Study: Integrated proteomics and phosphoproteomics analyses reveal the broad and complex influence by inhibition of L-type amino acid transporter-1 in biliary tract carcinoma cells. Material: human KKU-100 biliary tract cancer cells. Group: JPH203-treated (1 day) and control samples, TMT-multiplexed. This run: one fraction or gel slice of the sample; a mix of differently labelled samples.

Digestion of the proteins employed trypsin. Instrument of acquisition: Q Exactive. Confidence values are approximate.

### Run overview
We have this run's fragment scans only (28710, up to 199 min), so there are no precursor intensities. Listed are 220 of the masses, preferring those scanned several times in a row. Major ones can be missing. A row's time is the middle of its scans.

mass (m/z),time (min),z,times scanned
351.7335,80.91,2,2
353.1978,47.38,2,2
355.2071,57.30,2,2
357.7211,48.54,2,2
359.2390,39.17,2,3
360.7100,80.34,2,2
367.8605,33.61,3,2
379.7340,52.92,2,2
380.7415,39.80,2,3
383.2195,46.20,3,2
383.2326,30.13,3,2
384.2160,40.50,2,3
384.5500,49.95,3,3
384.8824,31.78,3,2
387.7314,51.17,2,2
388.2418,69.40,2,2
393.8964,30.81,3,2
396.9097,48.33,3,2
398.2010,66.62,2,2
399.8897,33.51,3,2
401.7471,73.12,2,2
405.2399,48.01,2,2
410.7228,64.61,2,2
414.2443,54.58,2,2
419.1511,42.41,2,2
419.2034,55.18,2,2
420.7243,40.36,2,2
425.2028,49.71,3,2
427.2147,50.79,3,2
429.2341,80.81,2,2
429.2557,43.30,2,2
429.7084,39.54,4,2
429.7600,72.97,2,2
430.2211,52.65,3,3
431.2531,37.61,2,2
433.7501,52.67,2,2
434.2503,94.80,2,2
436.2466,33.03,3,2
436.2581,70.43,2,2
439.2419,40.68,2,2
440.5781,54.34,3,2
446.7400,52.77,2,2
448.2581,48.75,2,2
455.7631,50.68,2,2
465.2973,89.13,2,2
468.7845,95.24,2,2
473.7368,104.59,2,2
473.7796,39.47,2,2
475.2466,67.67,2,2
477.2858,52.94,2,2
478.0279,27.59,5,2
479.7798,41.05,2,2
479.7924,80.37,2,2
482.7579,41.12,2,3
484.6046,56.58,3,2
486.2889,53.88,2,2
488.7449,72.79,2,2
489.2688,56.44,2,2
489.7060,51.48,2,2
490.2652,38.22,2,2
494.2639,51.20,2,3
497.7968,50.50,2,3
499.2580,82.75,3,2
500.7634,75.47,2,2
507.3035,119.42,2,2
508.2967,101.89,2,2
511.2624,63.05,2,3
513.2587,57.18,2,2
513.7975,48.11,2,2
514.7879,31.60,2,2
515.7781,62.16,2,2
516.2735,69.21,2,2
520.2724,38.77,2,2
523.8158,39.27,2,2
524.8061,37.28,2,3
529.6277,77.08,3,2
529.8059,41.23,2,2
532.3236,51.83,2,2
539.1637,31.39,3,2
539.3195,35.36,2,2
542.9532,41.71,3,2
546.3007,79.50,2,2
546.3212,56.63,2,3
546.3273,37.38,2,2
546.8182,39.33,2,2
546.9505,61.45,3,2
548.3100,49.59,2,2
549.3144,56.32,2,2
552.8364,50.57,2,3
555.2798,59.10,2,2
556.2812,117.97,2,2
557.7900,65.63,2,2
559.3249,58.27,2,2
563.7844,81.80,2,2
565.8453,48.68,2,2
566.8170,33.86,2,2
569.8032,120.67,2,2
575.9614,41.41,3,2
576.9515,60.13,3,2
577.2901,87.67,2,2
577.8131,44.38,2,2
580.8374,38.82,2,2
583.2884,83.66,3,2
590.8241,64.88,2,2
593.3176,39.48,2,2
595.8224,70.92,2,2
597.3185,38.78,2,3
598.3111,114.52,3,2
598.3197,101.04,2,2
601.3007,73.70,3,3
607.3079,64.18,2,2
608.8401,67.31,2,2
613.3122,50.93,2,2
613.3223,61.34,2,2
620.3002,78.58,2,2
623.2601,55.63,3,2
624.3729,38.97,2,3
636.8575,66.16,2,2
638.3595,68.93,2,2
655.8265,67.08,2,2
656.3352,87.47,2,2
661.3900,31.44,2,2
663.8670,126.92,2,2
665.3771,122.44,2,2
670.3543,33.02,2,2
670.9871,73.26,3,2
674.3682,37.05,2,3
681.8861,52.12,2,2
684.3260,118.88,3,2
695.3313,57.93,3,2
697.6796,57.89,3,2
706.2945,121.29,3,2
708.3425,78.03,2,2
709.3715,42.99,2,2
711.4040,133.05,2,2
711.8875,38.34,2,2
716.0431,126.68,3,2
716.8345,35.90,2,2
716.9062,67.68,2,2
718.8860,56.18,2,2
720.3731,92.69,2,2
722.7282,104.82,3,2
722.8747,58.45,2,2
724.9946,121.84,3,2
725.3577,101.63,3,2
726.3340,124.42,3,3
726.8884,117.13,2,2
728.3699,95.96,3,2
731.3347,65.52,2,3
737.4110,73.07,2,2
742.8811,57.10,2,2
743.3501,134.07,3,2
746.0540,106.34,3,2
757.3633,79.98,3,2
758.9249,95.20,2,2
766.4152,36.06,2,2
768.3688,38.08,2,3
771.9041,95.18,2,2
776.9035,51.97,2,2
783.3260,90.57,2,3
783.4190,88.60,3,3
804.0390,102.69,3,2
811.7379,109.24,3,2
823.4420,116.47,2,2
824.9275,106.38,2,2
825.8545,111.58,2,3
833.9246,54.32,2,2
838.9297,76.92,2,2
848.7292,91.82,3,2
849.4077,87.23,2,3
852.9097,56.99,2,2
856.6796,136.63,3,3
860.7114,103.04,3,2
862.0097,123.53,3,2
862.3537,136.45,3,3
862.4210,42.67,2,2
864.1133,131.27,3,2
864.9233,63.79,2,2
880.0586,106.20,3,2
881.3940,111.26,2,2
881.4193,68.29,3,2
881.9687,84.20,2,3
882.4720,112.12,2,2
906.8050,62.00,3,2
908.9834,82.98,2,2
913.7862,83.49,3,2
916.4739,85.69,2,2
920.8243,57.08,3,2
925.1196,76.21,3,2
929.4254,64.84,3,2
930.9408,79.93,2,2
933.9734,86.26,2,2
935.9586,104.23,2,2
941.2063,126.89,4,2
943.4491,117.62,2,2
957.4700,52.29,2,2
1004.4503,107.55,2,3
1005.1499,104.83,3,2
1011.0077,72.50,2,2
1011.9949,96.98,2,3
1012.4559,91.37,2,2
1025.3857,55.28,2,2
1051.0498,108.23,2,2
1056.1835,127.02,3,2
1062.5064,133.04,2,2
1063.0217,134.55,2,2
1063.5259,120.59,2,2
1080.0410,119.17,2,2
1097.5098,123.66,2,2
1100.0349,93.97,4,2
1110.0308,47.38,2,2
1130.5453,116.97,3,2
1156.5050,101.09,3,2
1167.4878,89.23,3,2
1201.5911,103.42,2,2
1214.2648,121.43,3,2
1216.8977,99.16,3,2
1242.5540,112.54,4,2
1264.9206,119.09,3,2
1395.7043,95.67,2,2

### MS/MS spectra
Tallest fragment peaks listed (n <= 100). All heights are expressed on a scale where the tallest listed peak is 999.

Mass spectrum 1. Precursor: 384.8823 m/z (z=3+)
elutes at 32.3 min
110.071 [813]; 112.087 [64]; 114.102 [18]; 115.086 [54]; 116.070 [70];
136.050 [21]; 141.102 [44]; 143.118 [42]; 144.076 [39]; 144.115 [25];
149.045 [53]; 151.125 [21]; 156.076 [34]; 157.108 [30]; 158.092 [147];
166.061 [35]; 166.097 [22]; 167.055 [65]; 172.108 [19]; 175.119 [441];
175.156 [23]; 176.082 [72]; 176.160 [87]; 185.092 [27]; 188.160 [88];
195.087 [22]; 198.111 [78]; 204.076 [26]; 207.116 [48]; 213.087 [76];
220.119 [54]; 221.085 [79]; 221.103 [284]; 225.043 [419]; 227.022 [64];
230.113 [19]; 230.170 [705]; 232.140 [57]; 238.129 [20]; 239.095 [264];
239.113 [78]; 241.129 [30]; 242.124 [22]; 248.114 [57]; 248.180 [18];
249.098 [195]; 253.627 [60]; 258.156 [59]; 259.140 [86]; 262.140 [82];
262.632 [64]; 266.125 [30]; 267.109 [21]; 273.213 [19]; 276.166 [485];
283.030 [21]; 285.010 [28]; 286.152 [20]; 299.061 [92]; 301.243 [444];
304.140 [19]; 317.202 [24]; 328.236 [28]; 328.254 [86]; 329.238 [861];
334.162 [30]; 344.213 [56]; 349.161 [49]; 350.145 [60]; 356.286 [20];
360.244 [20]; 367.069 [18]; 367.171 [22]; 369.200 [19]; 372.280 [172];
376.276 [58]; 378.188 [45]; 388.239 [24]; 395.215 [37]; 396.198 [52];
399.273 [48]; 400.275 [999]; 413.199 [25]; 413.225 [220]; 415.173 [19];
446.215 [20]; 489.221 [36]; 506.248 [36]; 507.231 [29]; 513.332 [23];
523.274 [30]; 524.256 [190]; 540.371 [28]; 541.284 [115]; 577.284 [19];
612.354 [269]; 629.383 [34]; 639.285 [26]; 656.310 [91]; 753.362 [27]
Candidates, best first:
1. [+229.1629]-VAPDQHTR (confidence 99%)
Labelled peaks: 110.071: Imm-H | 112.087: Imm-R-NH3 | 157.108: y1-H2O | 158.092: y1-NH3 | 175.119: y1 | 185.092: int. PD-CO | 198.111: y3-H2O²⁺ | 207.116: y3²⁺ | 213.087: int. PD | 221.103: int. HT-H2O | 230.170: whole tag | 238.129: int. QH-CO | 239.113: int. HT | 258.156: y2-H2O | 259.140: y2-NH3 | 262.140: y4-H2O²⁺ | 262.632: y4-NH3²⁺ | 266.125: int. QH | 276.166: y2 | 301.243: a1 | 329.238: b1 | 349.161: int. QHT-H2O | 367.171: int. QHT | 372.280: a2 | 395.215: y3-H2O | 396.198: y3-NH3 | 400.275: b2 | 413.225: y3 | 523.274: y4-H2O | 524.256: y4-NH3 | 541.284: y4 | 612.354: b4 | 639.285: y5-NH3 | 656.310: y5 | 753.362: y6

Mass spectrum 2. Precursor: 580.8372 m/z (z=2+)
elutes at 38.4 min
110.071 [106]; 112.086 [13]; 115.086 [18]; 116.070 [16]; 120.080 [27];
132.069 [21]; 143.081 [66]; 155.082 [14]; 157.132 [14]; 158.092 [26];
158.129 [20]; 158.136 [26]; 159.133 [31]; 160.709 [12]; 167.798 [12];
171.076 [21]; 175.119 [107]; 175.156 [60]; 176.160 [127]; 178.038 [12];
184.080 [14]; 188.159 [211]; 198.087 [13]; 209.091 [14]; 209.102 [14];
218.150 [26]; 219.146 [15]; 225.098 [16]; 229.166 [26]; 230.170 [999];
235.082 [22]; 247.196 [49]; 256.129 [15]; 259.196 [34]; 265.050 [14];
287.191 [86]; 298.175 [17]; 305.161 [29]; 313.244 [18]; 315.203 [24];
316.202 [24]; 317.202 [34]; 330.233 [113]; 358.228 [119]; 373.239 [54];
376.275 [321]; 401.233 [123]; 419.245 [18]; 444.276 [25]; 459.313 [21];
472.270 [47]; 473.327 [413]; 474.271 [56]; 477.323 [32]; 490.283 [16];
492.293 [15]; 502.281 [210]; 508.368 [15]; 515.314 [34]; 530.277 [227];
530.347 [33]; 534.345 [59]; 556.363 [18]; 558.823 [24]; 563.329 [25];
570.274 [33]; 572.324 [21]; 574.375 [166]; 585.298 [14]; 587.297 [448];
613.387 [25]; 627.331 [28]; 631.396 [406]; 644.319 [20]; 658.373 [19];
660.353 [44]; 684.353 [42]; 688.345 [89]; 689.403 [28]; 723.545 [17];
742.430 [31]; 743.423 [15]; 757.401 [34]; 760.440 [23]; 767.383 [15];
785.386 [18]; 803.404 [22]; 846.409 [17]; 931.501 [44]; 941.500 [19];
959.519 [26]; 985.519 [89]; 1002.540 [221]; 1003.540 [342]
Candidates, best first:
1. [+229.1629]-GNEPGTK[+229.1629] (confidence 99%)
Labelled peaks: 230.170: whole tag | 256.129: int. PGT | 259.196: a1 | 287.191: b1 | 316.202: y4²⁺ | 373.239: a2 | 376.275: y1 | 401.233: b2 | 459.313: y2-H2O | 477.323: y2 | 502.281: a3 | 530.277: b3 | 534.345: y3 | 572.324: parent-NH3²⁺ | 613.387: y4-H2O | 627.331: b4 | 631.396: y4 | 684.353: b5 | 742.430: y5-H2O | 760.440: y5 | 767.383: b6-H2O

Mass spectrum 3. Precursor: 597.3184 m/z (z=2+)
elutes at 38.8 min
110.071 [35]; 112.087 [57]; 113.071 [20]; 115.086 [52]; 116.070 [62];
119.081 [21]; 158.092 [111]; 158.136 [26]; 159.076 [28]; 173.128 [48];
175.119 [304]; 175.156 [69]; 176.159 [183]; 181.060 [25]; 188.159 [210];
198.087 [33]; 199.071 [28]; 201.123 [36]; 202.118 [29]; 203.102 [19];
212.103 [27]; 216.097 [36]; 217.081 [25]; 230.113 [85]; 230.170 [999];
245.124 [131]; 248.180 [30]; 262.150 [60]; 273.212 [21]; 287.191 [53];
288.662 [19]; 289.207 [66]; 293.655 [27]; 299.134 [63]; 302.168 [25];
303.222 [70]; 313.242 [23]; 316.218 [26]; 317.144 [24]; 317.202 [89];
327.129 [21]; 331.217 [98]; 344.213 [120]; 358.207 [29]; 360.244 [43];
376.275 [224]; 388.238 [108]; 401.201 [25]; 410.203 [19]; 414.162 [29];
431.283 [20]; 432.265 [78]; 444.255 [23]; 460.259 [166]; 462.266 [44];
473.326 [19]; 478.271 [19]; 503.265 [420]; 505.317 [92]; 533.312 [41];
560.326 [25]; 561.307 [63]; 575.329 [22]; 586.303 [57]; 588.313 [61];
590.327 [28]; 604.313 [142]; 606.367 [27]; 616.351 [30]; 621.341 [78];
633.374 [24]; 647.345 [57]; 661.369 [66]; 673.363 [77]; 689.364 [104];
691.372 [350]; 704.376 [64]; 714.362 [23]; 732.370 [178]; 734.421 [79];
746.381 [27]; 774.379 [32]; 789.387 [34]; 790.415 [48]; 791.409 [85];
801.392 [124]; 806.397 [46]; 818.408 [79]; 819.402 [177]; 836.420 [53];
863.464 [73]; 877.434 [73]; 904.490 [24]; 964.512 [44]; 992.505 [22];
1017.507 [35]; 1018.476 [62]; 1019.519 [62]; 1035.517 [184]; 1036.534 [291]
Candidates, best first:
1. [+229.1629]-SADTQSISR (confidence 99%)
Labelled peaks: 112.087: Imm-R-NH3 | 158.092: y1-NH3 | 175.119: y1 | 230.170: whole tag | 245.124: y2-NH3 | 262.150: y2 | 289.207: a1 | 299.134: int. TQS-H2O | 317.144: int. TQS | 317.202: b1 | 358.207: y3-NH3 | 360.244: a2 | 388.238: b2 | 444.255: y4-H2O | 462.266: y4 | 503.265: b3 | 586.303: b4-H2O | 588.313: parent-H2O²⁺ | 590.327: y5 | 604.313: b4 | 673.363: y6-H2O | 691.372: y6 | 704.376: a5 | 714.362: b5-H2O | 732.370: b5 | 791.409: a6 | 801.392: b6-H2O | 806.397: y7 | 819.402: b6 | 877.434: y8 | 1019.519: b8

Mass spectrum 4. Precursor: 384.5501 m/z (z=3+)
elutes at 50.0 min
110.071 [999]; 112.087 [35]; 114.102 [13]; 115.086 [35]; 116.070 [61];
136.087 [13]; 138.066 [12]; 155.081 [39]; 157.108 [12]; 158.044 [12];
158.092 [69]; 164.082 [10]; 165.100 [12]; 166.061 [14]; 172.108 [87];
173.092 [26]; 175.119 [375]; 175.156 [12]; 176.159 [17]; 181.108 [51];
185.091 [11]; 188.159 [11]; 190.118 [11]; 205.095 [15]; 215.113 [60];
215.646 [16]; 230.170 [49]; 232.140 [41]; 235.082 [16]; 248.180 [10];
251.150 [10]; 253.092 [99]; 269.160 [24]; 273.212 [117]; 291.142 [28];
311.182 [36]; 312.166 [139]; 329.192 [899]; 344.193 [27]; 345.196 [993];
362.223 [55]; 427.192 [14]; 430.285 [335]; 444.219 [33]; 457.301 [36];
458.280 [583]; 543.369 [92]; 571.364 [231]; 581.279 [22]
Candidates, best first:
1. [+229.1629]-DIIHDPGR (confidence 99%)
Labelled peaks: 110.071: Imm-H | 112.087: Imm-R-NH3 | 155.081: int. PG | 157.108: y1-H2O | 158.092: y1-NH3 | 165.100: y3²⁺ | 175.119: y1 | 215.113: y2-NH3 | 230.170: whole tag | 232.140: y2 | 251.150: int. IH | 253.092: int. HD | 291.142: y5²⁺ | 311.182: y3-H2O | 312.166: y3-NH3 | 329.192: y3 | 345.196: b1 | 427.192: y4-NH3 | 430.285: a2 | 444.219: y4 | 458.280: b2 | 543.369: a3 | 571.364: b3 | 581.279: y5

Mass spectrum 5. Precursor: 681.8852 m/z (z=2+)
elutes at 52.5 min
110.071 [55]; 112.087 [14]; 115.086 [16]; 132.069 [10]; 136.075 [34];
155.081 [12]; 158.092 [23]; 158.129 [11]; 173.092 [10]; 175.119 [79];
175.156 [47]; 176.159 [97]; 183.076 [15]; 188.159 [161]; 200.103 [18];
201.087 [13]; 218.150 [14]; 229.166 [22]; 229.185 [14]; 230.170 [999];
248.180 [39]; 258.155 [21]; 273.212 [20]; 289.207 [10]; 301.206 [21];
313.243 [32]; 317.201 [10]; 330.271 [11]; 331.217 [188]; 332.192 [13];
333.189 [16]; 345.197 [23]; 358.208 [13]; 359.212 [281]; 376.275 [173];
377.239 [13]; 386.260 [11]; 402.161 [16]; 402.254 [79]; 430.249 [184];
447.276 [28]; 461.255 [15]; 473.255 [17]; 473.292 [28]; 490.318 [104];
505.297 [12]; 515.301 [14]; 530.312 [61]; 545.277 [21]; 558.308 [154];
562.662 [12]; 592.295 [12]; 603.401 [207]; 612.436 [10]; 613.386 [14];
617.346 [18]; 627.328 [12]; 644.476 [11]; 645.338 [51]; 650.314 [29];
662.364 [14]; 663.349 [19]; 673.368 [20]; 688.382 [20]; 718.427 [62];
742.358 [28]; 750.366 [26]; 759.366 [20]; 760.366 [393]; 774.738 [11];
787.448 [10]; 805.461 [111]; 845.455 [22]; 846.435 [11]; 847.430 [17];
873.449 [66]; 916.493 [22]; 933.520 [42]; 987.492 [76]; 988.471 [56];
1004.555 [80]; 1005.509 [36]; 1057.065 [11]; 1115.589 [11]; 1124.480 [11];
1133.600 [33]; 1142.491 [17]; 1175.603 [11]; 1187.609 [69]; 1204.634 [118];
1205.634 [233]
Candidates, best first:
1. [+229.1629]-EAQSDLNK[+229.1629] (confidence 99%)
Labelled peaks: 200.103: int. AQ | 230.170: whole tag | 331.217: a1 | 359.212: b1 | 376.275: y1 | 402.161: int. AQSD | 402.254: a2 | 430.249: b2 | 473.292: y2-NH3 | 490.318: y2 | 530.312: a3 | 558.308: b3 | 603.401: y3 | 617.346: a4 | 627.328: b4-H2O | 645.338: b4 | 673.368: parent-NH3²⁺ | 718.427: y4 | 742.358: b5-H2O | 760.366: b5 | 787.448: y5-H2O | 805.461: y5 | 845.455: a6 | 873.449: b6 | 916.493: y6-NH3 | 933.520: y6 | 987.492: b7 | 1004.555: y7

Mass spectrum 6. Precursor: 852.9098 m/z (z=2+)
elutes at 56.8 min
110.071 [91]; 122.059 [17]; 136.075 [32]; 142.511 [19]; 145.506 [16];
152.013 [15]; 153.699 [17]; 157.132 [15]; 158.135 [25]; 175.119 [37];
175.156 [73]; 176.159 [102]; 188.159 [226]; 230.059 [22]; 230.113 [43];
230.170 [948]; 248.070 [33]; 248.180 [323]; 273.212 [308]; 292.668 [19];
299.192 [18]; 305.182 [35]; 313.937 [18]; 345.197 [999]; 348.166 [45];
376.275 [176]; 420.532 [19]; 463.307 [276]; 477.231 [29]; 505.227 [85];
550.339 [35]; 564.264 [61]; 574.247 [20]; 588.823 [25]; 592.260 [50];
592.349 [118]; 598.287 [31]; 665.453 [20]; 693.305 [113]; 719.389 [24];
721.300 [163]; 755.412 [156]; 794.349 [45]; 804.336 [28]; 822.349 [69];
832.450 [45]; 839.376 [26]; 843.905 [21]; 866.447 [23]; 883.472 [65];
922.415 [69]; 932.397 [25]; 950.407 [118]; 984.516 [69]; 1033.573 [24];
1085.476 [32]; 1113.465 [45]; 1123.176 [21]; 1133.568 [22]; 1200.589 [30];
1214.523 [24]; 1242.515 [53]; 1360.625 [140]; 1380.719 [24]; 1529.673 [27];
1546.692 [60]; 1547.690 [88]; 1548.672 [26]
Candidates, best first:
1. [+229.1629]-N[+0.9840]C[+57.0215]SETQYESK[+229.1629] (confidence 99%)
Labelled peaks: 136.075: Imm-Y | 230.059: int. C[+57.0215]S-H2O | 230.113: int. TQ | 230.170: whole tag | 248.070: int. C[+57.0215]S | 345.197: b1 | 376.275: y1 | 463.307: y2 | 477.231: a2 | 505.227: b2 | 564.264: a3 | 574.247: b3-H2O | 592.260: b3 | 592.349: y3 | 693.305: a4 | 721.300: b4 | 755.412: y4 | 794.349: a5 | 804.336: b5-H2O | 822.349: b5 | 843.905: parent-H2O²⁺ | 866.447: y5-NH3 | 883.472: y5 | 922.415: a6 | 932.397: b6-H2O | 950.407: b6 | 984.516: y6 | 1085.476: a7 | 1113.465: b7 | 1200.589: y8 | 1214.523: a8 | 1242.515: b8 | 1360.625: y9

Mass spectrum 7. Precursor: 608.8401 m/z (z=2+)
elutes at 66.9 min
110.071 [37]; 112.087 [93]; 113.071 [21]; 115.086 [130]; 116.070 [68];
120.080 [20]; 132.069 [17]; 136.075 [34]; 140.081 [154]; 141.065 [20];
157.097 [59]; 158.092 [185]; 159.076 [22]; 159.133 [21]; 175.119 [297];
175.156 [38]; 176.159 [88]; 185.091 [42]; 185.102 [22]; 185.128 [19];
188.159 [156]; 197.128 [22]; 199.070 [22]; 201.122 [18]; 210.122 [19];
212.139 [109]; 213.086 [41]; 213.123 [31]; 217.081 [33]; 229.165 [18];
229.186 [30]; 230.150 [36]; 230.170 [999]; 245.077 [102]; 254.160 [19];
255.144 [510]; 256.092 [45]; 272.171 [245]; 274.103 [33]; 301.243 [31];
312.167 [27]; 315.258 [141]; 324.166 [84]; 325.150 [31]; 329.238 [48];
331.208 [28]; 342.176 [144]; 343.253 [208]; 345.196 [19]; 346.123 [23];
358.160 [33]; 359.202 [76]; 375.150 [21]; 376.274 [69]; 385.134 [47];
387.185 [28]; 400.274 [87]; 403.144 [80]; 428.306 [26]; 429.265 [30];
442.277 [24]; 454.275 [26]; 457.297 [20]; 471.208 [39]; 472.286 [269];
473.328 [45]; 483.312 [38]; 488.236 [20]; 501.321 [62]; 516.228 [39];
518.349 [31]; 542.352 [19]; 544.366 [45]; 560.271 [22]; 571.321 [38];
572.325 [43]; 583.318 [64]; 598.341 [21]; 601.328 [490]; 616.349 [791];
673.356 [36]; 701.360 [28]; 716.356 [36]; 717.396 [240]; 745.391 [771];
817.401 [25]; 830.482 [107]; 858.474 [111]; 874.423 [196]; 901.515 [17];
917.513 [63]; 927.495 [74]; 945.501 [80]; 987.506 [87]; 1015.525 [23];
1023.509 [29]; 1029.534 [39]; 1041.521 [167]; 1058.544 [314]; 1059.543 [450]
Candidates, best first:
1. [+229.1629]-LGTDEISPR (confidence 99%)
Labelled peaks: 112.087: Imm-R-NH3 | 141.065: int. GT-H2O | 157.097: int. SP-CO | 158.092: y1-NH3 | 159.076: int. GT | 175.119: y1 | 185.091: int. SP | 199.070: int. TD-H2O | 201.122: int. IS | 217.081: int. TD | 230.170: whole tag | 245.077: int. DE | 254.160: y2-H2O | 255.144: y2-NH3 | 256.092: int. GTD-H2O | 272.171: y2 | 274.103: int. GTD | 315.258: a1 | 342.176: y3-NH3 | 343.253: b1 | 346.123: int. TDE | 358.160: int. DEI | 359.202: y3 | 400.274: b2 | 403.144: int. GTDE | 454.275: y4-H2O | 472.286: y4 | 473.328: a3 | 483.312: b3-H2O | 501.321: b3 | 583.318: y5-H2O | 598.341: b4-H2O | 601.328: y5 | 616.349: b4 | 716.356: y6 | 717.396: a5 | 745.391: b5 | 817.401: y7 | 830.482: a6 | 858.474: b6 | 874.423: y8 | 917.513: a7 | 927.495: b7-H2O | 945.501: b7

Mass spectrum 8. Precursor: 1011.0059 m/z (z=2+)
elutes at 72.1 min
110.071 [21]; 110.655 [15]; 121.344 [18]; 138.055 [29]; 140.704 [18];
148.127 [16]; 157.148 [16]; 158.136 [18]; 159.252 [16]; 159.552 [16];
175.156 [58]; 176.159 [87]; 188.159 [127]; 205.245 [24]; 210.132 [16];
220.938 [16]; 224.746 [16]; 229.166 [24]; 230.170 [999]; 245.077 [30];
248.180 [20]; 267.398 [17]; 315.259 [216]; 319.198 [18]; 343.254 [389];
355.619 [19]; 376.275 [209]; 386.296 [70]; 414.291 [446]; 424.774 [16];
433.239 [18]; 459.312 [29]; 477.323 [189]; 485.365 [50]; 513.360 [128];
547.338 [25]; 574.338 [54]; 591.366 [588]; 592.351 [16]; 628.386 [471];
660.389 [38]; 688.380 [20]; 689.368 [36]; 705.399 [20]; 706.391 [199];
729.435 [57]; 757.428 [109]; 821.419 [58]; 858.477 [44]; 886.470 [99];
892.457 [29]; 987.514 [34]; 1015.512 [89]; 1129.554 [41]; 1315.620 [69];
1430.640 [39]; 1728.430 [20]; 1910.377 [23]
Candidates, best first:
1. [+229.1629]-LAVDEEENADN[+0.9840]NTK[+229.1629] (confidence 98%)
Labelled peaks: 230.170: whole tag | 245.077: int. DE | 315.259: a1 | 343.254: b1 | 376.275: y1 | 386.296: a2 | 414.291: b2 | 459.312: y2-H2O | 477.323: y2 | 485.365: a3 | 513.360: b3 | 574.338: y3-NH3 | 591.366: y3 | 628.386: b4 | 688.380: y4-H2O | 689.368: y4-NH3 | 706.391: y4 | 729.435: a5 | 757.428: b5 | 821.419: y5 | 858.477: a6 | 886.470: b6 | 892.457: y6 | 987.514: a7 | 1015.512: b7 | 1129.554: b8 | 1315.620: b10 | 1430.640: b11

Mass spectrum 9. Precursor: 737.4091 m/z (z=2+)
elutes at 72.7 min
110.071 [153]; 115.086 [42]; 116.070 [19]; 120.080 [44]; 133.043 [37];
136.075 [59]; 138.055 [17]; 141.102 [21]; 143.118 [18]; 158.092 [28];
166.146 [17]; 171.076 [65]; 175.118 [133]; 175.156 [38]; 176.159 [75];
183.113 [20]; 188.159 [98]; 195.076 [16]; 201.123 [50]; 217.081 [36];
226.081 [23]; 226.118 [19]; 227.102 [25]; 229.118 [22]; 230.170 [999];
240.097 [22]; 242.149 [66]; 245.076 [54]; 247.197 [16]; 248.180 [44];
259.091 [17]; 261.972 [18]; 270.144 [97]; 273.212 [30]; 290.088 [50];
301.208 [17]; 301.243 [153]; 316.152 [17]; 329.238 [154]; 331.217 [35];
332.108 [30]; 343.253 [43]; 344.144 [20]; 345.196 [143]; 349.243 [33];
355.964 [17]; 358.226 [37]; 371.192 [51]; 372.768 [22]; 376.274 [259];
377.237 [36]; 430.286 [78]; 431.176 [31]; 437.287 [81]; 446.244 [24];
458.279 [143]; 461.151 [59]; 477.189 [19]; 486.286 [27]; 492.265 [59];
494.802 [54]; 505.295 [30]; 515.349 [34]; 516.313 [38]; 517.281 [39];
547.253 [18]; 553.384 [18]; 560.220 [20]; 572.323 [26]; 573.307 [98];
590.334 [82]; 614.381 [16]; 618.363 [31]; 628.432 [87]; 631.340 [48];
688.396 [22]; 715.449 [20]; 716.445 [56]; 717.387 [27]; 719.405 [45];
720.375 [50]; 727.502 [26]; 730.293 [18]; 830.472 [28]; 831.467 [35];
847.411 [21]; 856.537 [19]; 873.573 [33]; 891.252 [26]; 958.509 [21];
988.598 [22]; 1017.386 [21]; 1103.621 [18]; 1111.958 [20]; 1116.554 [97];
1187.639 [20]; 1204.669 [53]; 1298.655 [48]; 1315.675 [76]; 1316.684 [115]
Candidates, best first:
1. [+42.0106]-GAVTDDEVIRK[+229.1629] (confidence 99%)
Labelled peaks: 171.076: b2 | 230.170: whole tag | 242.149: a3 | 270.144: b3 | 371.192: b4 | 376.274: y1 | 437.287: y5²⁺ | 486.286: y6-NH3²⁺ | 494.802: y6²⁺ | 515.349: y2-NH3 | 628.432: y3-NH3 | 727.502: y4-NH3 | 730.293: b7 | 856.537: y5-NH3 | 873.573: y5 | 988.598: y6 | 1103.621: y7 | 1187.639: y8-NH3 | 1204.669: y8

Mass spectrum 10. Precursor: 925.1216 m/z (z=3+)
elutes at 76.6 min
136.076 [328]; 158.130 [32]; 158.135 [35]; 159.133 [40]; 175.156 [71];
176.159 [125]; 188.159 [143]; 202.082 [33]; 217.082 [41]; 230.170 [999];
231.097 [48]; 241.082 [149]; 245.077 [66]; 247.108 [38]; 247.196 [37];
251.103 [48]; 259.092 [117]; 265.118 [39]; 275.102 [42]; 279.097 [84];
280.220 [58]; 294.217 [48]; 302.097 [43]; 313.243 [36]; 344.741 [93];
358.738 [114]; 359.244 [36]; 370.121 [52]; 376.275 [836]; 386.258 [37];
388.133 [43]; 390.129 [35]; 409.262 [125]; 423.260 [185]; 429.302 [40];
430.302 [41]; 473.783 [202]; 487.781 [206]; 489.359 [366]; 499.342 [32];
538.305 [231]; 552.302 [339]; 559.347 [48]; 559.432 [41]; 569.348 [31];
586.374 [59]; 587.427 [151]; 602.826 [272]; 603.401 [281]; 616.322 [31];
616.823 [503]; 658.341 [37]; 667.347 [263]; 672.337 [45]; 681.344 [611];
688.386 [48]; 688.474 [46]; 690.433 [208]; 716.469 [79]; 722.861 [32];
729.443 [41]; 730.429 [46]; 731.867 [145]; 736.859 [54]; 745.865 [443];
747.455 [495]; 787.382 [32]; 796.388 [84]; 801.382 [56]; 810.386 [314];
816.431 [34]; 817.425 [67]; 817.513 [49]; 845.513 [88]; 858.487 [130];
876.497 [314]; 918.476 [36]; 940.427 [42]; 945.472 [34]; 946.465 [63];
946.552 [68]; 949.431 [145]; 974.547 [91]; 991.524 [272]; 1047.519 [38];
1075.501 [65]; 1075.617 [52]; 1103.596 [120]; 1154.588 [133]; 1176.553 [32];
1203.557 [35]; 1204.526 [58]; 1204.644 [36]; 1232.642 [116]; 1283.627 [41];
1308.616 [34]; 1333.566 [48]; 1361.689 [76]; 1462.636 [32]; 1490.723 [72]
Candidates, best first:
1. [+229.1629]-K[+229.1629]EEEEEEEEYDEGSNLK[+229.1629] (confidence 99%)
Labelled peaks: 136.076: Imm-Y | 202.082: int. SN | 217.082: int. DE-CO | 230.170: whole tag | 231.097: int. EE-CO | 241.082: int. EE-H2O | 245.077: int. DE | 251.103: int. YD-CO | 259.092: int. EE | 279.097: int. YD | 294.217: b1²⁺ | 302.097: int. DEG | 358.738: b2²⁺ | 359.244: y1-NH3 | 370.121: int. EEE-H2O | 376.275: y1 | 388.133: int. EEE | 423.260: b3²⁺ | 487.781: b4²⁺ | 489.359: y2 | 552.302: b5²⁺ | 559.432: a1 | 586.374: y3-NH3 | 587.427: b1 | 603.401: y3 | 616.823: b6²⁺ | 672.337: b7-H2O²⁺ | 681.344: b7²⁺ | 688.474: a2 | 690.433: y4 | 716.469: b2 | 729.443: y5-H2O | 730.429: y5-NH3 | 736.859: b8-H2O²⁺ | 745.865: b8²⁺ | 747.455: y5 | 801.382: b9-H2O²⁺ | 810.386: b9²⁺ | 817.513: a3 | 845.513: b3 | 858.487: y6-H2O | 876.497: y6 | 940.427: b11-H2O²⁺ | 946.552: a4 | 949.431: b11²⁺ | 974.547: b4 | 991.524: y7 | 1103.596: b5 | 1154.588: y8 | 1204.644: a6 | 1232.642: b6 | 1283.627: y9 | 1361.689: b7 | 1490.723: b8

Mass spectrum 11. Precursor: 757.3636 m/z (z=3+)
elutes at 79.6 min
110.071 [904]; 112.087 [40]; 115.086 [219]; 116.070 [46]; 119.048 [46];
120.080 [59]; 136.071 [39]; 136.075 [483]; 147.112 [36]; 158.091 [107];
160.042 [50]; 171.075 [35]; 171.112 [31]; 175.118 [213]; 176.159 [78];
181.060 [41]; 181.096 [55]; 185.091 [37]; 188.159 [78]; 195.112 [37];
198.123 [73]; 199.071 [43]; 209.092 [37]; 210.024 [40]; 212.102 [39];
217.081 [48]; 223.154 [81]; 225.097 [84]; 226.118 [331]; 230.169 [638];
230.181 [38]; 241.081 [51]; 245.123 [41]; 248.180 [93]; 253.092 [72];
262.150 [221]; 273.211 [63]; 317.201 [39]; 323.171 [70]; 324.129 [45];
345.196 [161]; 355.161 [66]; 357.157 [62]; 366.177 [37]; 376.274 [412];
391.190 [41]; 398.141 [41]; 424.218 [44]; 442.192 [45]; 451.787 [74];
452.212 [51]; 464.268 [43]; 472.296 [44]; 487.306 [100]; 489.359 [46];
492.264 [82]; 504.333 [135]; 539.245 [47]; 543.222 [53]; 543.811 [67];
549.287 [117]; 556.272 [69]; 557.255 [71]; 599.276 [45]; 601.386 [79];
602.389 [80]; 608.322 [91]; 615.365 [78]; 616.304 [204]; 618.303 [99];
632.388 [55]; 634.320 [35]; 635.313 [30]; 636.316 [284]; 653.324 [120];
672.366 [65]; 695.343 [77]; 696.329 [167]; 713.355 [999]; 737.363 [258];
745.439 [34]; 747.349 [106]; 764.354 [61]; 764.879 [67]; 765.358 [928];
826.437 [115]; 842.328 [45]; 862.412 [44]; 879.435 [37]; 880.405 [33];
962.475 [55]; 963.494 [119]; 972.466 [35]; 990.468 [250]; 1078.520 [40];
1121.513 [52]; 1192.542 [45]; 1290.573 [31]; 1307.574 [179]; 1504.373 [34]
Candidates, best first:
1. [+229.1629]-DFGSEPQMADHLPPQESR (confidence 99%)
Labelled peaks: 110.071: Imm-H | 112.087: Imm-R-NH3 | 120.080: Imm-F | 158.091: y1-NH3 | 175.118: y1 | 195.112: int. PP | 198.123: int. PQ-CO | 199.071: int. SE-H2O | 217.081: int. SE | 225.097: int. DH-CO | 226.118: int. PQ | 230.169: whole tag | 245.123: y2-NH3 | 253.092: int. DH | 262.150: y2 | 317.201: a1 | 323.171: int. PPQ | 324.129: int. ADH | 345.196: b1 | 355.161: int. EPQ | 357.157: int. PQM | 366.177: int. DHL | 391.190: y3 | 442.192: int. SEPQ | 452.212: int. PPQE | 464.268: a2 | 492.264: b2 | 539.245: int. PPQES | 543.222: int. PQMAD | 549.287: b3 | 599.276: y5-NH3 | 608.322: a4 | 616.304: y5 | 618.303: b4-H2O | 636.316: b4 | 695.343: y6-H2O | 696.329: y6-NH3 | 713.355: y6 | 737.363: a5 | 747.349: b5-H2O | 765.358: b5 | 826.437: y7 | 862.412: b6 | 962.475: a7 | 963.494: y8 | 972.466: b7-H2O | 990.468: b7 | 1078.520: y9 | 1121.513: b8 | 1192.542: b9 | 1307.574: b10

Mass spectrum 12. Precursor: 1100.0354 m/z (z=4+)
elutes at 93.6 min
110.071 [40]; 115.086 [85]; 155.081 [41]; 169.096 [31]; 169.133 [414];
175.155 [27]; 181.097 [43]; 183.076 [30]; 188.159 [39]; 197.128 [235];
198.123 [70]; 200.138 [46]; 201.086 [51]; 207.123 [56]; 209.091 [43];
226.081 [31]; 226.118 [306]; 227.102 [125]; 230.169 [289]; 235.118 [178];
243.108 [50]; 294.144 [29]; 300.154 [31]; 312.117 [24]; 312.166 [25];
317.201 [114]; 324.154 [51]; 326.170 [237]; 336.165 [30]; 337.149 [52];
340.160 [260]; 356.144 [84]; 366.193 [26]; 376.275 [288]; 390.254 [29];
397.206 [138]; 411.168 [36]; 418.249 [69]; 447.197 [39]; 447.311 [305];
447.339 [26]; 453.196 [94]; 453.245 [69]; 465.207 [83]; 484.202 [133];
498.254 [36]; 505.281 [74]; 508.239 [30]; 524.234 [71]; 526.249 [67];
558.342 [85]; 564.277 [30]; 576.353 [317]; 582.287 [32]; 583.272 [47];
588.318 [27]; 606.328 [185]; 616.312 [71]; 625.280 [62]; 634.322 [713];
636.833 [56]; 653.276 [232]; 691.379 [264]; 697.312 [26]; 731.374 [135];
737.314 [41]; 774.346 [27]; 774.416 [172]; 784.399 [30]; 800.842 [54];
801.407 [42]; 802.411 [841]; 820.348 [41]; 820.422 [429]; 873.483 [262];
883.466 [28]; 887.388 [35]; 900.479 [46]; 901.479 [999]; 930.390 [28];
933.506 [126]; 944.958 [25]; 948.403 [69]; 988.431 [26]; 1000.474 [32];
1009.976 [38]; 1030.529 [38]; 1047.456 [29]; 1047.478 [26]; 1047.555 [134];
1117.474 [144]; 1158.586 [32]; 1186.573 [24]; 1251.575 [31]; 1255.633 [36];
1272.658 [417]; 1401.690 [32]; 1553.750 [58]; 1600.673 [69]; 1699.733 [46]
Candidates, best first:
1. [+229.1629]-STSEPAVPPEEAEPHTEPEEQVPVEAEPQNIEDEAK[+229.1629] (confidence 99%)
Labelled peaks: 110.071: Imm-H | 169.096: int. PA | 169.133: int. VP-CO | 183.076: int. EA-H2O | 197.128: int. VP | 198.123: int. PQ-CO | 201.086: int. EA | 207.123: int. PH-CO | 209.091: int. EP-H2O | 226.118: int. PQ | 227.102: int. EP | 230.169: whole tag | 235.118: int. PH | 243.108: int. QN | 300.154: int. VEA | 317.201: b1 | 324.154: int. PPE | 326.170: int. PVE | 336.165: int. PHT | 340.160: int. PQN | 356.144: int. PEE | 376.275: y1 | 390.254: a2 | 397.206: int. EPAV | 418.249: b2 | 447.311: y2 | 453.196: int. PPEE | 453.245: int. PQNI | 465.207: int. EPHT | 484.202: int. PEEQ | 505.281: b3 | 524.234: int. PPEEA | 526.249: int. PVEAE | 558.342: y3-H2O | 576.353: y3 | 582.287: int. PQNIE | 583.272: int. PEEQV | 606.328: a4 | 616.312: b4-H2O | 634.322: b4 | 636.833: y9²⁺ | 653.276: int. PPEEAE | 691.379: y4 | 697.312: int. PQNIED | 731.374: b5 | 774.416: a6 | 784.399: b6-H2O | 802.411: b6 | 820.422: y5 | 873.483: a7 | 883.466: b7-H2O | 901.479: b7 | 933.506: y6 | 944.958: b16²⁺ | 1000.474: b17-H2O²⁺ | 1030.529: y7-NH3 | 1047.555: y7 | 1158.586: y8-NH3 | 1255.633: y9-NH3 | 1272.658: y9 | 1401.690: y10 | 1553.750: b13

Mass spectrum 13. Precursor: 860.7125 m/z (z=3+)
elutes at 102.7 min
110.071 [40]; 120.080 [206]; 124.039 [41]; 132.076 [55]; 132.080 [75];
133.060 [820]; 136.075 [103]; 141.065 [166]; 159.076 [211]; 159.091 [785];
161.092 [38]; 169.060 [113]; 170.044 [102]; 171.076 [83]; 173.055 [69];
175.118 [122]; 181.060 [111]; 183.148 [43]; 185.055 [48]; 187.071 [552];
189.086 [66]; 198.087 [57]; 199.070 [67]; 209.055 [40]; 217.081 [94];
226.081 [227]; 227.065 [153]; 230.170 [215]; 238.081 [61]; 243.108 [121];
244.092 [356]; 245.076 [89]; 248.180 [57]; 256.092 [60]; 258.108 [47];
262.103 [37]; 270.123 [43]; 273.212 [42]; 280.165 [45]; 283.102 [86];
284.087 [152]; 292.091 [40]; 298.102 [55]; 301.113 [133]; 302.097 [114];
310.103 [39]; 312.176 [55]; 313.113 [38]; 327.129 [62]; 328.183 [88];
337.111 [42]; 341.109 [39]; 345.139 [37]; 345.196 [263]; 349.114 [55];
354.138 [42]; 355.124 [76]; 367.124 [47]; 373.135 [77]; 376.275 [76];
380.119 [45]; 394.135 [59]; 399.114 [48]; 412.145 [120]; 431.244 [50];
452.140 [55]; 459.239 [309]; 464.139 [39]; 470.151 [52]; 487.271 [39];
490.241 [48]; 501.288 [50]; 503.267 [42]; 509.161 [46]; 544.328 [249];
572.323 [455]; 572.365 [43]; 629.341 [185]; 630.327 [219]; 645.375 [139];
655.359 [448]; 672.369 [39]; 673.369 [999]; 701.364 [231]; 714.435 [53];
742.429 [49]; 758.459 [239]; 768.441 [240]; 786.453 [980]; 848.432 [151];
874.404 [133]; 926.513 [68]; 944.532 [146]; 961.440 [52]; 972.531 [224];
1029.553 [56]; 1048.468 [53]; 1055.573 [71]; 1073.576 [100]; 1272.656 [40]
Candidates, best first:
1. [+229.1629]-DNLTLWTSENQGDEGDAGEGEN (confidence 90%)
Labelled peaks: 133.060: y1 | 159.076: int. EG-CO | 159.091: Imm-W | 161.092: int. TS-CO | 169.060: int. EG-H2O | 171.076: int. TS-H2O | 173.055: int. GD | 187.071: int. EG | 189.086: int. TS | 199.070: int. SE-H2O | 217.081: int. SE | 230.170: whole tag | 243.108: int. NQ | 244.092: y2-H2O | 245.076: y2-NH3 | 258.108: int. AGE | 262.103: y2 | 301.113: y3-H2O | 302.097: y3-NH3 | 345.196: b1 | 373.135: int. EGDA | 431.244: a2 | 459.239: b2 | 544.328: a3 | 572.323: b3 | 645.375: a4 | 655.359: b4-H2O | 673.369: b4 | 758.459: a5 | 768.441: b5-H2O | 786.453: b5 | 944.532: a6 | 972.531: b6 | 1055.573: b7-H2O | 1073.576: b7

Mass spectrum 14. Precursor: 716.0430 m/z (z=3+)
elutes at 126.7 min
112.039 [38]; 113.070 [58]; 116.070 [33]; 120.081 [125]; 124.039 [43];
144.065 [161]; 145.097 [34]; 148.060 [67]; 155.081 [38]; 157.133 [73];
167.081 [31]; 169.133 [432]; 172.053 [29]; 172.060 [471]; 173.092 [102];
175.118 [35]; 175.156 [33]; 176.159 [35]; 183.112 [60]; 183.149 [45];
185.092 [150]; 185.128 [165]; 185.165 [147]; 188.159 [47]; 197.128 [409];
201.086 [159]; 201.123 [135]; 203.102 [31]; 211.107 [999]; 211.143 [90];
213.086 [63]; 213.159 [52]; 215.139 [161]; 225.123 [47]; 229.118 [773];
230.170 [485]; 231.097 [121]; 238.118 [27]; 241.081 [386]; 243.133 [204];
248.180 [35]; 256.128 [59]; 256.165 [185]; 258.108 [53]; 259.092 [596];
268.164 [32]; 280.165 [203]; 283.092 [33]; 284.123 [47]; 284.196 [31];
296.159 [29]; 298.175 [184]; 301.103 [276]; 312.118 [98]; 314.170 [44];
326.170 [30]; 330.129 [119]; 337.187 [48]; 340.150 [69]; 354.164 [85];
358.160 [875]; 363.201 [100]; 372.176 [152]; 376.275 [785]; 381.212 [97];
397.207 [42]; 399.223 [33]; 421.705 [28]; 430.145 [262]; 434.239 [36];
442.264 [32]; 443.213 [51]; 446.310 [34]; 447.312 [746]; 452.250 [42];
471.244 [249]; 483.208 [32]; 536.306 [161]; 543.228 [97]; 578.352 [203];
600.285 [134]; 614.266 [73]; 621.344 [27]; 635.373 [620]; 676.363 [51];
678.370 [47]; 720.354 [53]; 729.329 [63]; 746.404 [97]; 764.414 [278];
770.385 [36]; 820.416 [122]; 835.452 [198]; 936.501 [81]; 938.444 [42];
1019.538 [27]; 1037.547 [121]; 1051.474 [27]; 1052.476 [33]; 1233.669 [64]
Candidates, best first:
1. [+42.0106]-SVELEEALPVTTAEGMAK[+229.1629] (confidence 99%)
Labelled peaks: 145.097: int. TA-CO | 155.081: int. TA-H2O | 157.133: int. AL-CO | 169.133: int. PV-CO | 173.092: int. TA | 183.149: int. LP-CO | 185.092: int. TT-H2O | 185.128: int. AL | 197.128: int. PV | 201.086: int. EA | 201.123: a2 | 203.102: int. TT | 211.107: b2-H2O | 211.143: int. LP | 215.139: int. EL-CO | 225.123: int. EL-H2O | 229.118: b2 | 230.170: whole tag | 231.097: int. EE-CO | 241.081: int. EE-H2O | 243.133: int. EL | 258.108: int. AEG | 259.092: int. EE | 280.165: int. PVT-H2O | 296.159: int. EAL-H2O | 298.175: int. PVT | 312.118: int. EEA-H2O | 314.170: int. EAL | 330.129: int. EEA | 340.150: b3-H2O | 354.164: int. ELE-H2O | 358.160: b3 | 372.176: int. ELE | 376.275: y1 | 399.223: int. PVTT | 443.213: int. LEEA | 447.312: y2 | 471.244: b4 | 578.352: y3 | 600.285: b5 | 635.373: y4 | 729.329: b6 | 746.404: y5-H2O | 764.414: y5 | 835.452: y6 | 936.501: y7 | 1019.538: y8-H2O | 1037.547: y8 | 1233.669: y10

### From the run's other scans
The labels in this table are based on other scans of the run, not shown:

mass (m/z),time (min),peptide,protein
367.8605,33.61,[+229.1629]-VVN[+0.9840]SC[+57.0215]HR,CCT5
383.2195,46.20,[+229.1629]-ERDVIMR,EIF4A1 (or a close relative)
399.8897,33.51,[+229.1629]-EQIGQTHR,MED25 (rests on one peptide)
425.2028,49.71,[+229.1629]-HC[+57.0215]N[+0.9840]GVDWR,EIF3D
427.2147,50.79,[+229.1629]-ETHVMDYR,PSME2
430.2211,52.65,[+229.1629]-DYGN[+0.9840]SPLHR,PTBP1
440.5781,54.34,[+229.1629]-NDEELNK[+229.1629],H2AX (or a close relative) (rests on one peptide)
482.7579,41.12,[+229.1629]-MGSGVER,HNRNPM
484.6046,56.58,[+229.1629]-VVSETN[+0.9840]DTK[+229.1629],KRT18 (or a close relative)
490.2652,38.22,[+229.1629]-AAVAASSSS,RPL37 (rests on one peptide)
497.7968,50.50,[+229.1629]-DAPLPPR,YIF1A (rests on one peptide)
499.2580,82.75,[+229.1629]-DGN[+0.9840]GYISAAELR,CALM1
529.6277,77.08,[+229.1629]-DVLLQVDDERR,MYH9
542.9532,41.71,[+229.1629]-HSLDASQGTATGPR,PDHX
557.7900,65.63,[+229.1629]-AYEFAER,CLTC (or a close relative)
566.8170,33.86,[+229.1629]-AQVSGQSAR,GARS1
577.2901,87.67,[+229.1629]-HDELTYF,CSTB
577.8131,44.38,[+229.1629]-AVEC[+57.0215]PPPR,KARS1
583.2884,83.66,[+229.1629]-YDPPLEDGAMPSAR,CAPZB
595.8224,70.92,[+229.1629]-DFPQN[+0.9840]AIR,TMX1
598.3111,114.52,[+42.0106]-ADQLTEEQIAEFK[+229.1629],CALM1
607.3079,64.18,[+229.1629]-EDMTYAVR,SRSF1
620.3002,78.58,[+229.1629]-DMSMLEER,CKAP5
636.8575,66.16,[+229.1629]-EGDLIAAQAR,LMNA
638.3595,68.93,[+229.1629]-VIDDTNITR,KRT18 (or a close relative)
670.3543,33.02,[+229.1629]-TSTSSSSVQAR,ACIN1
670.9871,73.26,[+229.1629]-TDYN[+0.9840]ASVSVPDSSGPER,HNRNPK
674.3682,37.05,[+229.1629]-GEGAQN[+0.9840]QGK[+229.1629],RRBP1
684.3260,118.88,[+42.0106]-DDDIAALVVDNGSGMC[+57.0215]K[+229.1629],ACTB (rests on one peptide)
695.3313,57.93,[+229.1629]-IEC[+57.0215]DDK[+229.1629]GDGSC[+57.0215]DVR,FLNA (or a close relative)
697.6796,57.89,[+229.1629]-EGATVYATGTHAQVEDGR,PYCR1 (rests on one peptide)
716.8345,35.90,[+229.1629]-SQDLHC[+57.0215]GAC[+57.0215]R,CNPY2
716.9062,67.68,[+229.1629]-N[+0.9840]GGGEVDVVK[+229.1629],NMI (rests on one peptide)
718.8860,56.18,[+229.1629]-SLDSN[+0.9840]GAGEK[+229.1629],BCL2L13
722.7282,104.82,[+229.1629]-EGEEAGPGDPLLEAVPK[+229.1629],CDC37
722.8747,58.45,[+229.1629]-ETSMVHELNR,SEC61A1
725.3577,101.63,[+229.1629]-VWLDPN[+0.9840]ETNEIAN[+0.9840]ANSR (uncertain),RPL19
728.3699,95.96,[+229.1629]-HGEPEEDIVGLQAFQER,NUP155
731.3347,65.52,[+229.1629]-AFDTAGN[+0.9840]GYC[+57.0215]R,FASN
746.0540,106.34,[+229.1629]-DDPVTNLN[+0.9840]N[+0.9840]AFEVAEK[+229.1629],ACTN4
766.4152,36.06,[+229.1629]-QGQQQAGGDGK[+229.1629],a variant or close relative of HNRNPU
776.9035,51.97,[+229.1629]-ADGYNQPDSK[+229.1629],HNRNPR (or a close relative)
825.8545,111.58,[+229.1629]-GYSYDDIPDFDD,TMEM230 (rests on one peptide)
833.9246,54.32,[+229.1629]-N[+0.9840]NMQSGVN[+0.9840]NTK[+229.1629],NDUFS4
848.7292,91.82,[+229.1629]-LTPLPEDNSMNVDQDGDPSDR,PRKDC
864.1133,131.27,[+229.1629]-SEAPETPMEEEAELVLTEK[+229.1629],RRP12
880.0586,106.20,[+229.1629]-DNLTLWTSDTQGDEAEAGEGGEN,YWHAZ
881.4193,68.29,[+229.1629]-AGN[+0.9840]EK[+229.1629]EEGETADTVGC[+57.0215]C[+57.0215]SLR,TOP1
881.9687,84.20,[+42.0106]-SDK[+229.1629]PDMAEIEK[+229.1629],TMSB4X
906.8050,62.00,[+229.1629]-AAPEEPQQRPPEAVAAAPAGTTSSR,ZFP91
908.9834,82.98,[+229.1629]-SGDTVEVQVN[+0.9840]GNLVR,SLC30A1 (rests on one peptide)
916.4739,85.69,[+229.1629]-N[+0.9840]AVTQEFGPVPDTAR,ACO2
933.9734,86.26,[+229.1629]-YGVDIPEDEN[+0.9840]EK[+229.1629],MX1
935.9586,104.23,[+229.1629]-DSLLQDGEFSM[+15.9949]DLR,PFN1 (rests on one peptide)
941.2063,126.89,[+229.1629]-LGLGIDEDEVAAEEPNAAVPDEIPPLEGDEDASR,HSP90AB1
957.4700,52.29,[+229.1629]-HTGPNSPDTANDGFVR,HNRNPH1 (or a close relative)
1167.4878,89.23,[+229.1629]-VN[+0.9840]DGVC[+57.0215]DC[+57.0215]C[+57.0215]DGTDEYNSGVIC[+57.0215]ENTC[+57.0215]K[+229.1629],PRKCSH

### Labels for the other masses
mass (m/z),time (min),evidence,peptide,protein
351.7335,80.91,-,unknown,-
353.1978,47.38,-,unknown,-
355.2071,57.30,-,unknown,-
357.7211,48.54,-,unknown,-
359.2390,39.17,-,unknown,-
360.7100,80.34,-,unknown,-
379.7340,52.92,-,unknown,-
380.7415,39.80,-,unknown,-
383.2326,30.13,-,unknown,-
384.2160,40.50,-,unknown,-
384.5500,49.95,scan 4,[+229.1629]-DIIHDPGR,RPL8
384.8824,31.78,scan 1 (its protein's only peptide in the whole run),[+229.1629]-VAPDQHTR,FANCA (rests on one peptide)
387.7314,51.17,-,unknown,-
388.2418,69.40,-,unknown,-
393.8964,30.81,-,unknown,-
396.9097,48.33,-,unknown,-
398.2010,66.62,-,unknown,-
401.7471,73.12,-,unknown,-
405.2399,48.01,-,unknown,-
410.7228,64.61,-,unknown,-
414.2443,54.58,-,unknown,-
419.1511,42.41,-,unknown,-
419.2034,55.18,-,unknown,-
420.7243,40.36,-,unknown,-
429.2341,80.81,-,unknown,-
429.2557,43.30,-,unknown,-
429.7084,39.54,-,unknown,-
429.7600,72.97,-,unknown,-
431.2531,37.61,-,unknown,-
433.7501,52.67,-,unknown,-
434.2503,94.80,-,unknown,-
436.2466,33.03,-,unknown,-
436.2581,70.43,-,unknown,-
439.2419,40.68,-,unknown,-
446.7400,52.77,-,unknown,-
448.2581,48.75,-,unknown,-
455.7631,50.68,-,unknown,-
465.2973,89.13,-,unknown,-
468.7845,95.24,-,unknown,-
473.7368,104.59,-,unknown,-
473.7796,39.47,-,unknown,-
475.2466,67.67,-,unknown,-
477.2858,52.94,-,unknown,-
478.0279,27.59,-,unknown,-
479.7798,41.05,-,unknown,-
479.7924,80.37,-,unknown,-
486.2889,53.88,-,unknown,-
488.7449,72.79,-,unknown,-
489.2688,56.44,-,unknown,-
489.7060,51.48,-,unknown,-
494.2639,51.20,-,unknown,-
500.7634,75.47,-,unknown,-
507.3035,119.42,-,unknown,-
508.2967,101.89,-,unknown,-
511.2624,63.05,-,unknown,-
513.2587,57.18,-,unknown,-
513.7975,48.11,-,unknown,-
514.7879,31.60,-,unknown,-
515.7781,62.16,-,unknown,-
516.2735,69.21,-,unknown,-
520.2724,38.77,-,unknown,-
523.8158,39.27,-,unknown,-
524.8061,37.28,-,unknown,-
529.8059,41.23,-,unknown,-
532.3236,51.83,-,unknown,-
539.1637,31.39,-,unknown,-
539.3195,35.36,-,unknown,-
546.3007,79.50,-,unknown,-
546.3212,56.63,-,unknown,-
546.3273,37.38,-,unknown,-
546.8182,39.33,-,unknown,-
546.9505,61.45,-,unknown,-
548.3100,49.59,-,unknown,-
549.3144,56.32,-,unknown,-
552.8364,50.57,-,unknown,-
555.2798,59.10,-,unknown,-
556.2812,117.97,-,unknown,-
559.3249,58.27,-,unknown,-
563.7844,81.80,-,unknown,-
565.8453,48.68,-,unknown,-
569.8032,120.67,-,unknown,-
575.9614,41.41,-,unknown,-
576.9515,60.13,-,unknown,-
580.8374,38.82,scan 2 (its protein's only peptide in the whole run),[+229.1629]-GNEPGTK[+229.1629],DNAJA3 (rests on one peptide)
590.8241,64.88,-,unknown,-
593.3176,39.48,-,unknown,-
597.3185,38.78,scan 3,[+229.1629]-SADTQSISR,GPD2
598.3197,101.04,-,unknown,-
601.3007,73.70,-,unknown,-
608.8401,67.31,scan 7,[+229.1629]-LGTDEISPR,MYO1C
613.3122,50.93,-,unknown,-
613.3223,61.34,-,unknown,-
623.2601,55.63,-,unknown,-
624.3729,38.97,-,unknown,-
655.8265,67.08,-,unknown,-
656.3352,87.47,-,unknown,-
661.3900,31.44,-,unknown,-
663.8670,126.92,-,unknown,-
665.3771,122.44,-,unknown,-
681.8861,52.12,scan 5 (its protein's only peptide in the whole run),[+229.1629]-EAQSDLNK[+229.1629],RNF20 (rests on one peptide)
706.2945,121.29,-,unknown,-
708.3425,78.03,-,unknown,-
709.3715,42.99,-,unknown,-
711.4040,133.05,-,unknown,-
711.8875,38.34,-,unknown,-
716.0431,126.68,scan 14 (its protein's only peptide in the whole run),[+42.0106]-SVELEEALPVTTAEGMAK[+229.1629],H1-10 (rests on one peptide)
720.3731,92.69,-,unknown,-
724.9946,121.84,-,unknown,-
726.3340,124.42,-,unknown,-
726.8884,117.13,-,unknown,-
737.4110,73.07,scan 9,[+42.0106]-GAVTDDEVIRK[+229.1629],THOC7
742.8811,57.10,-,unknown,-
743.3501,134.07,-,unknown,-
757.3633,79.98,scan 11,[+229.1629]-DFGSEPQMADHLPPQESR,YLPM1
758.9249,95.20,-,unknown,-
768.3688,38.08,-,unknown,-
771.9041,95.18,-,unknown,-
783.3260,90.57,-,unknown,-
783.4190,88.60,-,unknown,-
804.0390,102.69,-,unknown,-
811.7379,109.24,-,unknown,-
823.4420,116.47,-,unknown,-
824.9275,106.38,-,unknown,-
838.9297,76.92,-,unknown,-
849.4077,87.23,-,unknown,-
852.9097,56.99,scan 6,[+229.1629]-N[+0.9840]C[+57.0215]SETQYESK[+229.1629],YWHAG
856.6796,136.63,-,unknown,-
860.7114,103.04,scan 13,[+229.1629]-DNLTLWTSENQGDEGDAGEGEN,YWHAB
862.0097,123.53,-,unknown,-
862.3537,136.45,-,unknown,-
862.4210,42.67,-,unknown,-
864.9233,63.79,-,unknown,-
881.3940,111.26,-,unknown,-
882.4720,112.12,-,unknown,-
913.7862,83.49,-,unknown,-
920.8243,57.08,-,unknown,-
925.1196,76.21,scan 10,[+229.1629]-K[+229.1629]EEEEEEEEYDEGSNLK[+229.1629],MLEC
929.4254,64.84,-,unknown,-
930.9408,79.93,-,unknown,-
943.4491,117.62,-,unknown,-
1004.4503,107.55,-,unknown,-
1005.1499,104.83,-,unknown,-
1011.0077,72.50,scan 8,[+229.1629]-LAVDEEENADN[+0.9840]NTK[+229.1629],TFRC
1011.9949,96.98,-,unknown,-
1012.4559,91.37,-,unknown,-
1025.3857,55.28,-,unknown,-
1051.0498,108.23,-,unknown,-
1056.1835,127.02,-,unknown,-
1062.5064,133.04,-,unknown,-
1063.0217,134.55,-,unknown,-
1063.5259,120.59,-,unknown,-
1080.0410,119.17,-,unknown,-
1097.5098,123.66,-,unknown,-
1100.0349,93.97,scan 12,[+229.1629]-STSEPAVPPEEAEPHTEPEEQVPVEAEPQNIEDEAK[+229.1629],ASPH
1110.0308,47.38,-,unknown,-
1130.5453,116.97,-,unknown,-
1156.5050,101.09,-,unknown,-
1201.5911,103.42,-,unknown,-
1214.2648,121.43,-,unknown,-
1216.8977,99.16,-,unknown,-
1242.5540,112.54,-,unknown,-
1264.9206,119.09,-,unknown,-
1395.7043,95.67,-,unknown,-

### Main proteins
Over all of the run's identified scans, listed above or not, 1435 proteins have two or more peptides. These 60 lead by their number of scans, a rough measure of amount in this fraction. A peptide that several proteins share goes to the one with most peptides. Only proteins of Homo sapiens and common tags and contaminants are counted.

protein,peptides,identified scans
"Myosin-9 (MYH9, P35579)",37,79
"Plectin (PLEC, Q15149)",54,78
"Keratin, type I cytoskeletal 18 (KRT18, P05783)",15,53
"Stress-70 protein, mitochondrial (HSPA9, P38646)",18,44
"Ribosome-binding protein 1 (RRBP1, Q9P2E9)",26,42
"Prelamin-A/C (LMNA, P02545)",20,37
"Protein disulfide-isomerase (P4HB, P07237)",8,36
"Keratin, type II cytoskeletal 8 (KRT8, P05787)",13,34
"Actin, cytoplasmic 2 (ACTG1, P63261)",4,33
"Alpha-actinin-4 (ACTN4, O43707)",9,29
"Heterogeneous nuclear ribonucleoprotein M (HNRNPM, P52272)",15,27
"Annexin A2 (ANXA2, P07355)",5,27
"Myoferlin (MYOF, Q9NZM1)",12,26
"DNA-dependent protein kinase catalytic subunit (PRKDC, P78527)",14,24
"Heat shock protein HSP 90-alpha (HSP90AA1, P07900)",12,24
"Filamin-A (FLNA, P21333)",16,23
"Cytoskeleton-associated protein 4 (CKAP4, Q07065)",12,23
"Heterogeneous nuclear ribonucleoprotein K (HNRNPK, P61978)",8,23
"Lamin-B1 (LMNB1, P20700)",10,22
"Heat shock 70 kDa protein 4 (HSPA4, P34932)",8,22
"Talin-1 (TLN1, Q9Y490)",15,21
"Endoplasmin (HSP90B1, P14625)",10,21
"Calmodulin-1 (CALM1, P0DP23)",6,21
"Spectrin alpha chain, non-erythrocytic 1 (SPTAN1, Q13813)",19,20
"E3 ubiquitin-protein ligase RNF213 (RNF213, Q63HN8)",16,20
"Filamin-B (FLNB, O75369)",13,20
"Heterogeneous nuclear ribonucleoprotein U (HNRNPU, Q00839)",7,20
"Heterogeneous nuclear ribonucleoprotein H (HNRNPH1, P31943)",6,20
"Protein S100-A6 (S100A6, P06703)",2,20
"Nesprin-2 (SYNE2, Q8WXH0)",14,19
"Kinectin (KTN1, Q86UP2)",13,19
"Eukaryotic translation initiation factor 3 subunit A (EIF3A, Q14152)",14,18
"Eukaryotic translation initiation factor 4 gamma 1 (EIF4G1, Q04637)",11,18
"Neutral alpha-glucosidase AB (GANAB, Q14697)",10,18
"Staphylococcal nuclease domain-containing protein 1 (SND1, Q7KZF4)",10,18
"Amino acid transporter heavy chain SLC3A2 (SLC3A2, P08195)",8,18
"Nucleolin (NCL, P19338)",8,18
"Pyruvate kinase PKM (PKM, P14618)",8,18
"Cytoplasmic dynein 1 heavy chain 1 (DYNC1H1, Q14204)",14,17
"Pyruvate carboxylase, mitochondrial (PC, P11498)",10,17
"Transitional endoplasmic reticulum ATPase (VCP, P55072)",10,17
"Protein-glutamine gamma-glutamyltransferase 2 (TGM2, P21980)",8,17
"Sodium/potassium-transporting ATPase subunit alpha-1 (ATP1A1, P05023)",7,17
"Fructose-bisphosphate aldolase A (ALDOA, P04075)",5,17
"Sarcoplasmic/endoplasmic reticulum calcium ATPase 2 (ATP2A2, P16615)",9,16
"DNA replication licensing factor MCM6 (MCM6, Q14566)",9,16
"14-3-3 protein gamma (YWHAG, P61981)",6,16
"Endoplasmic reticulum chaperone BiP (HSPA5, P11021)",4,16
"Stalled ribosome sensor GCN1 (GCN1, Q92616)",12,15
"Nucleoprotein TPR (TPR, P12270)",12,15
"Scaffold attachment factor B1 (SAFB, Q15424)",9,15
"Moesin (MSN, P26038)",8,15
"Thioredoxin domain-containing protein 5 (TXNDC5, Q8NBS9)",7,15
"Protein disulfide-isomerase A3 (PDIA3, P30101)",6,15
"Heat shock protein HSP 90-beta (HSP90AB1, P08238)",5,15
"Spectrin beta chain, non-erythrocytic 1 (SPTBN1, Q01082)",11,14
"Nuclear mitotic apparatus protein 1 (NUMA1, Q14980)",11,14
"Kinesin-1 heavy chain (KIF5B, P33176)",10,14
"Laminin subunit beta-1 (LAMB1, P07942)",10,14
"Leucine-rich repeat flightless-interacting protein 1 (LRRFIP1, Q32MZ4)",10,14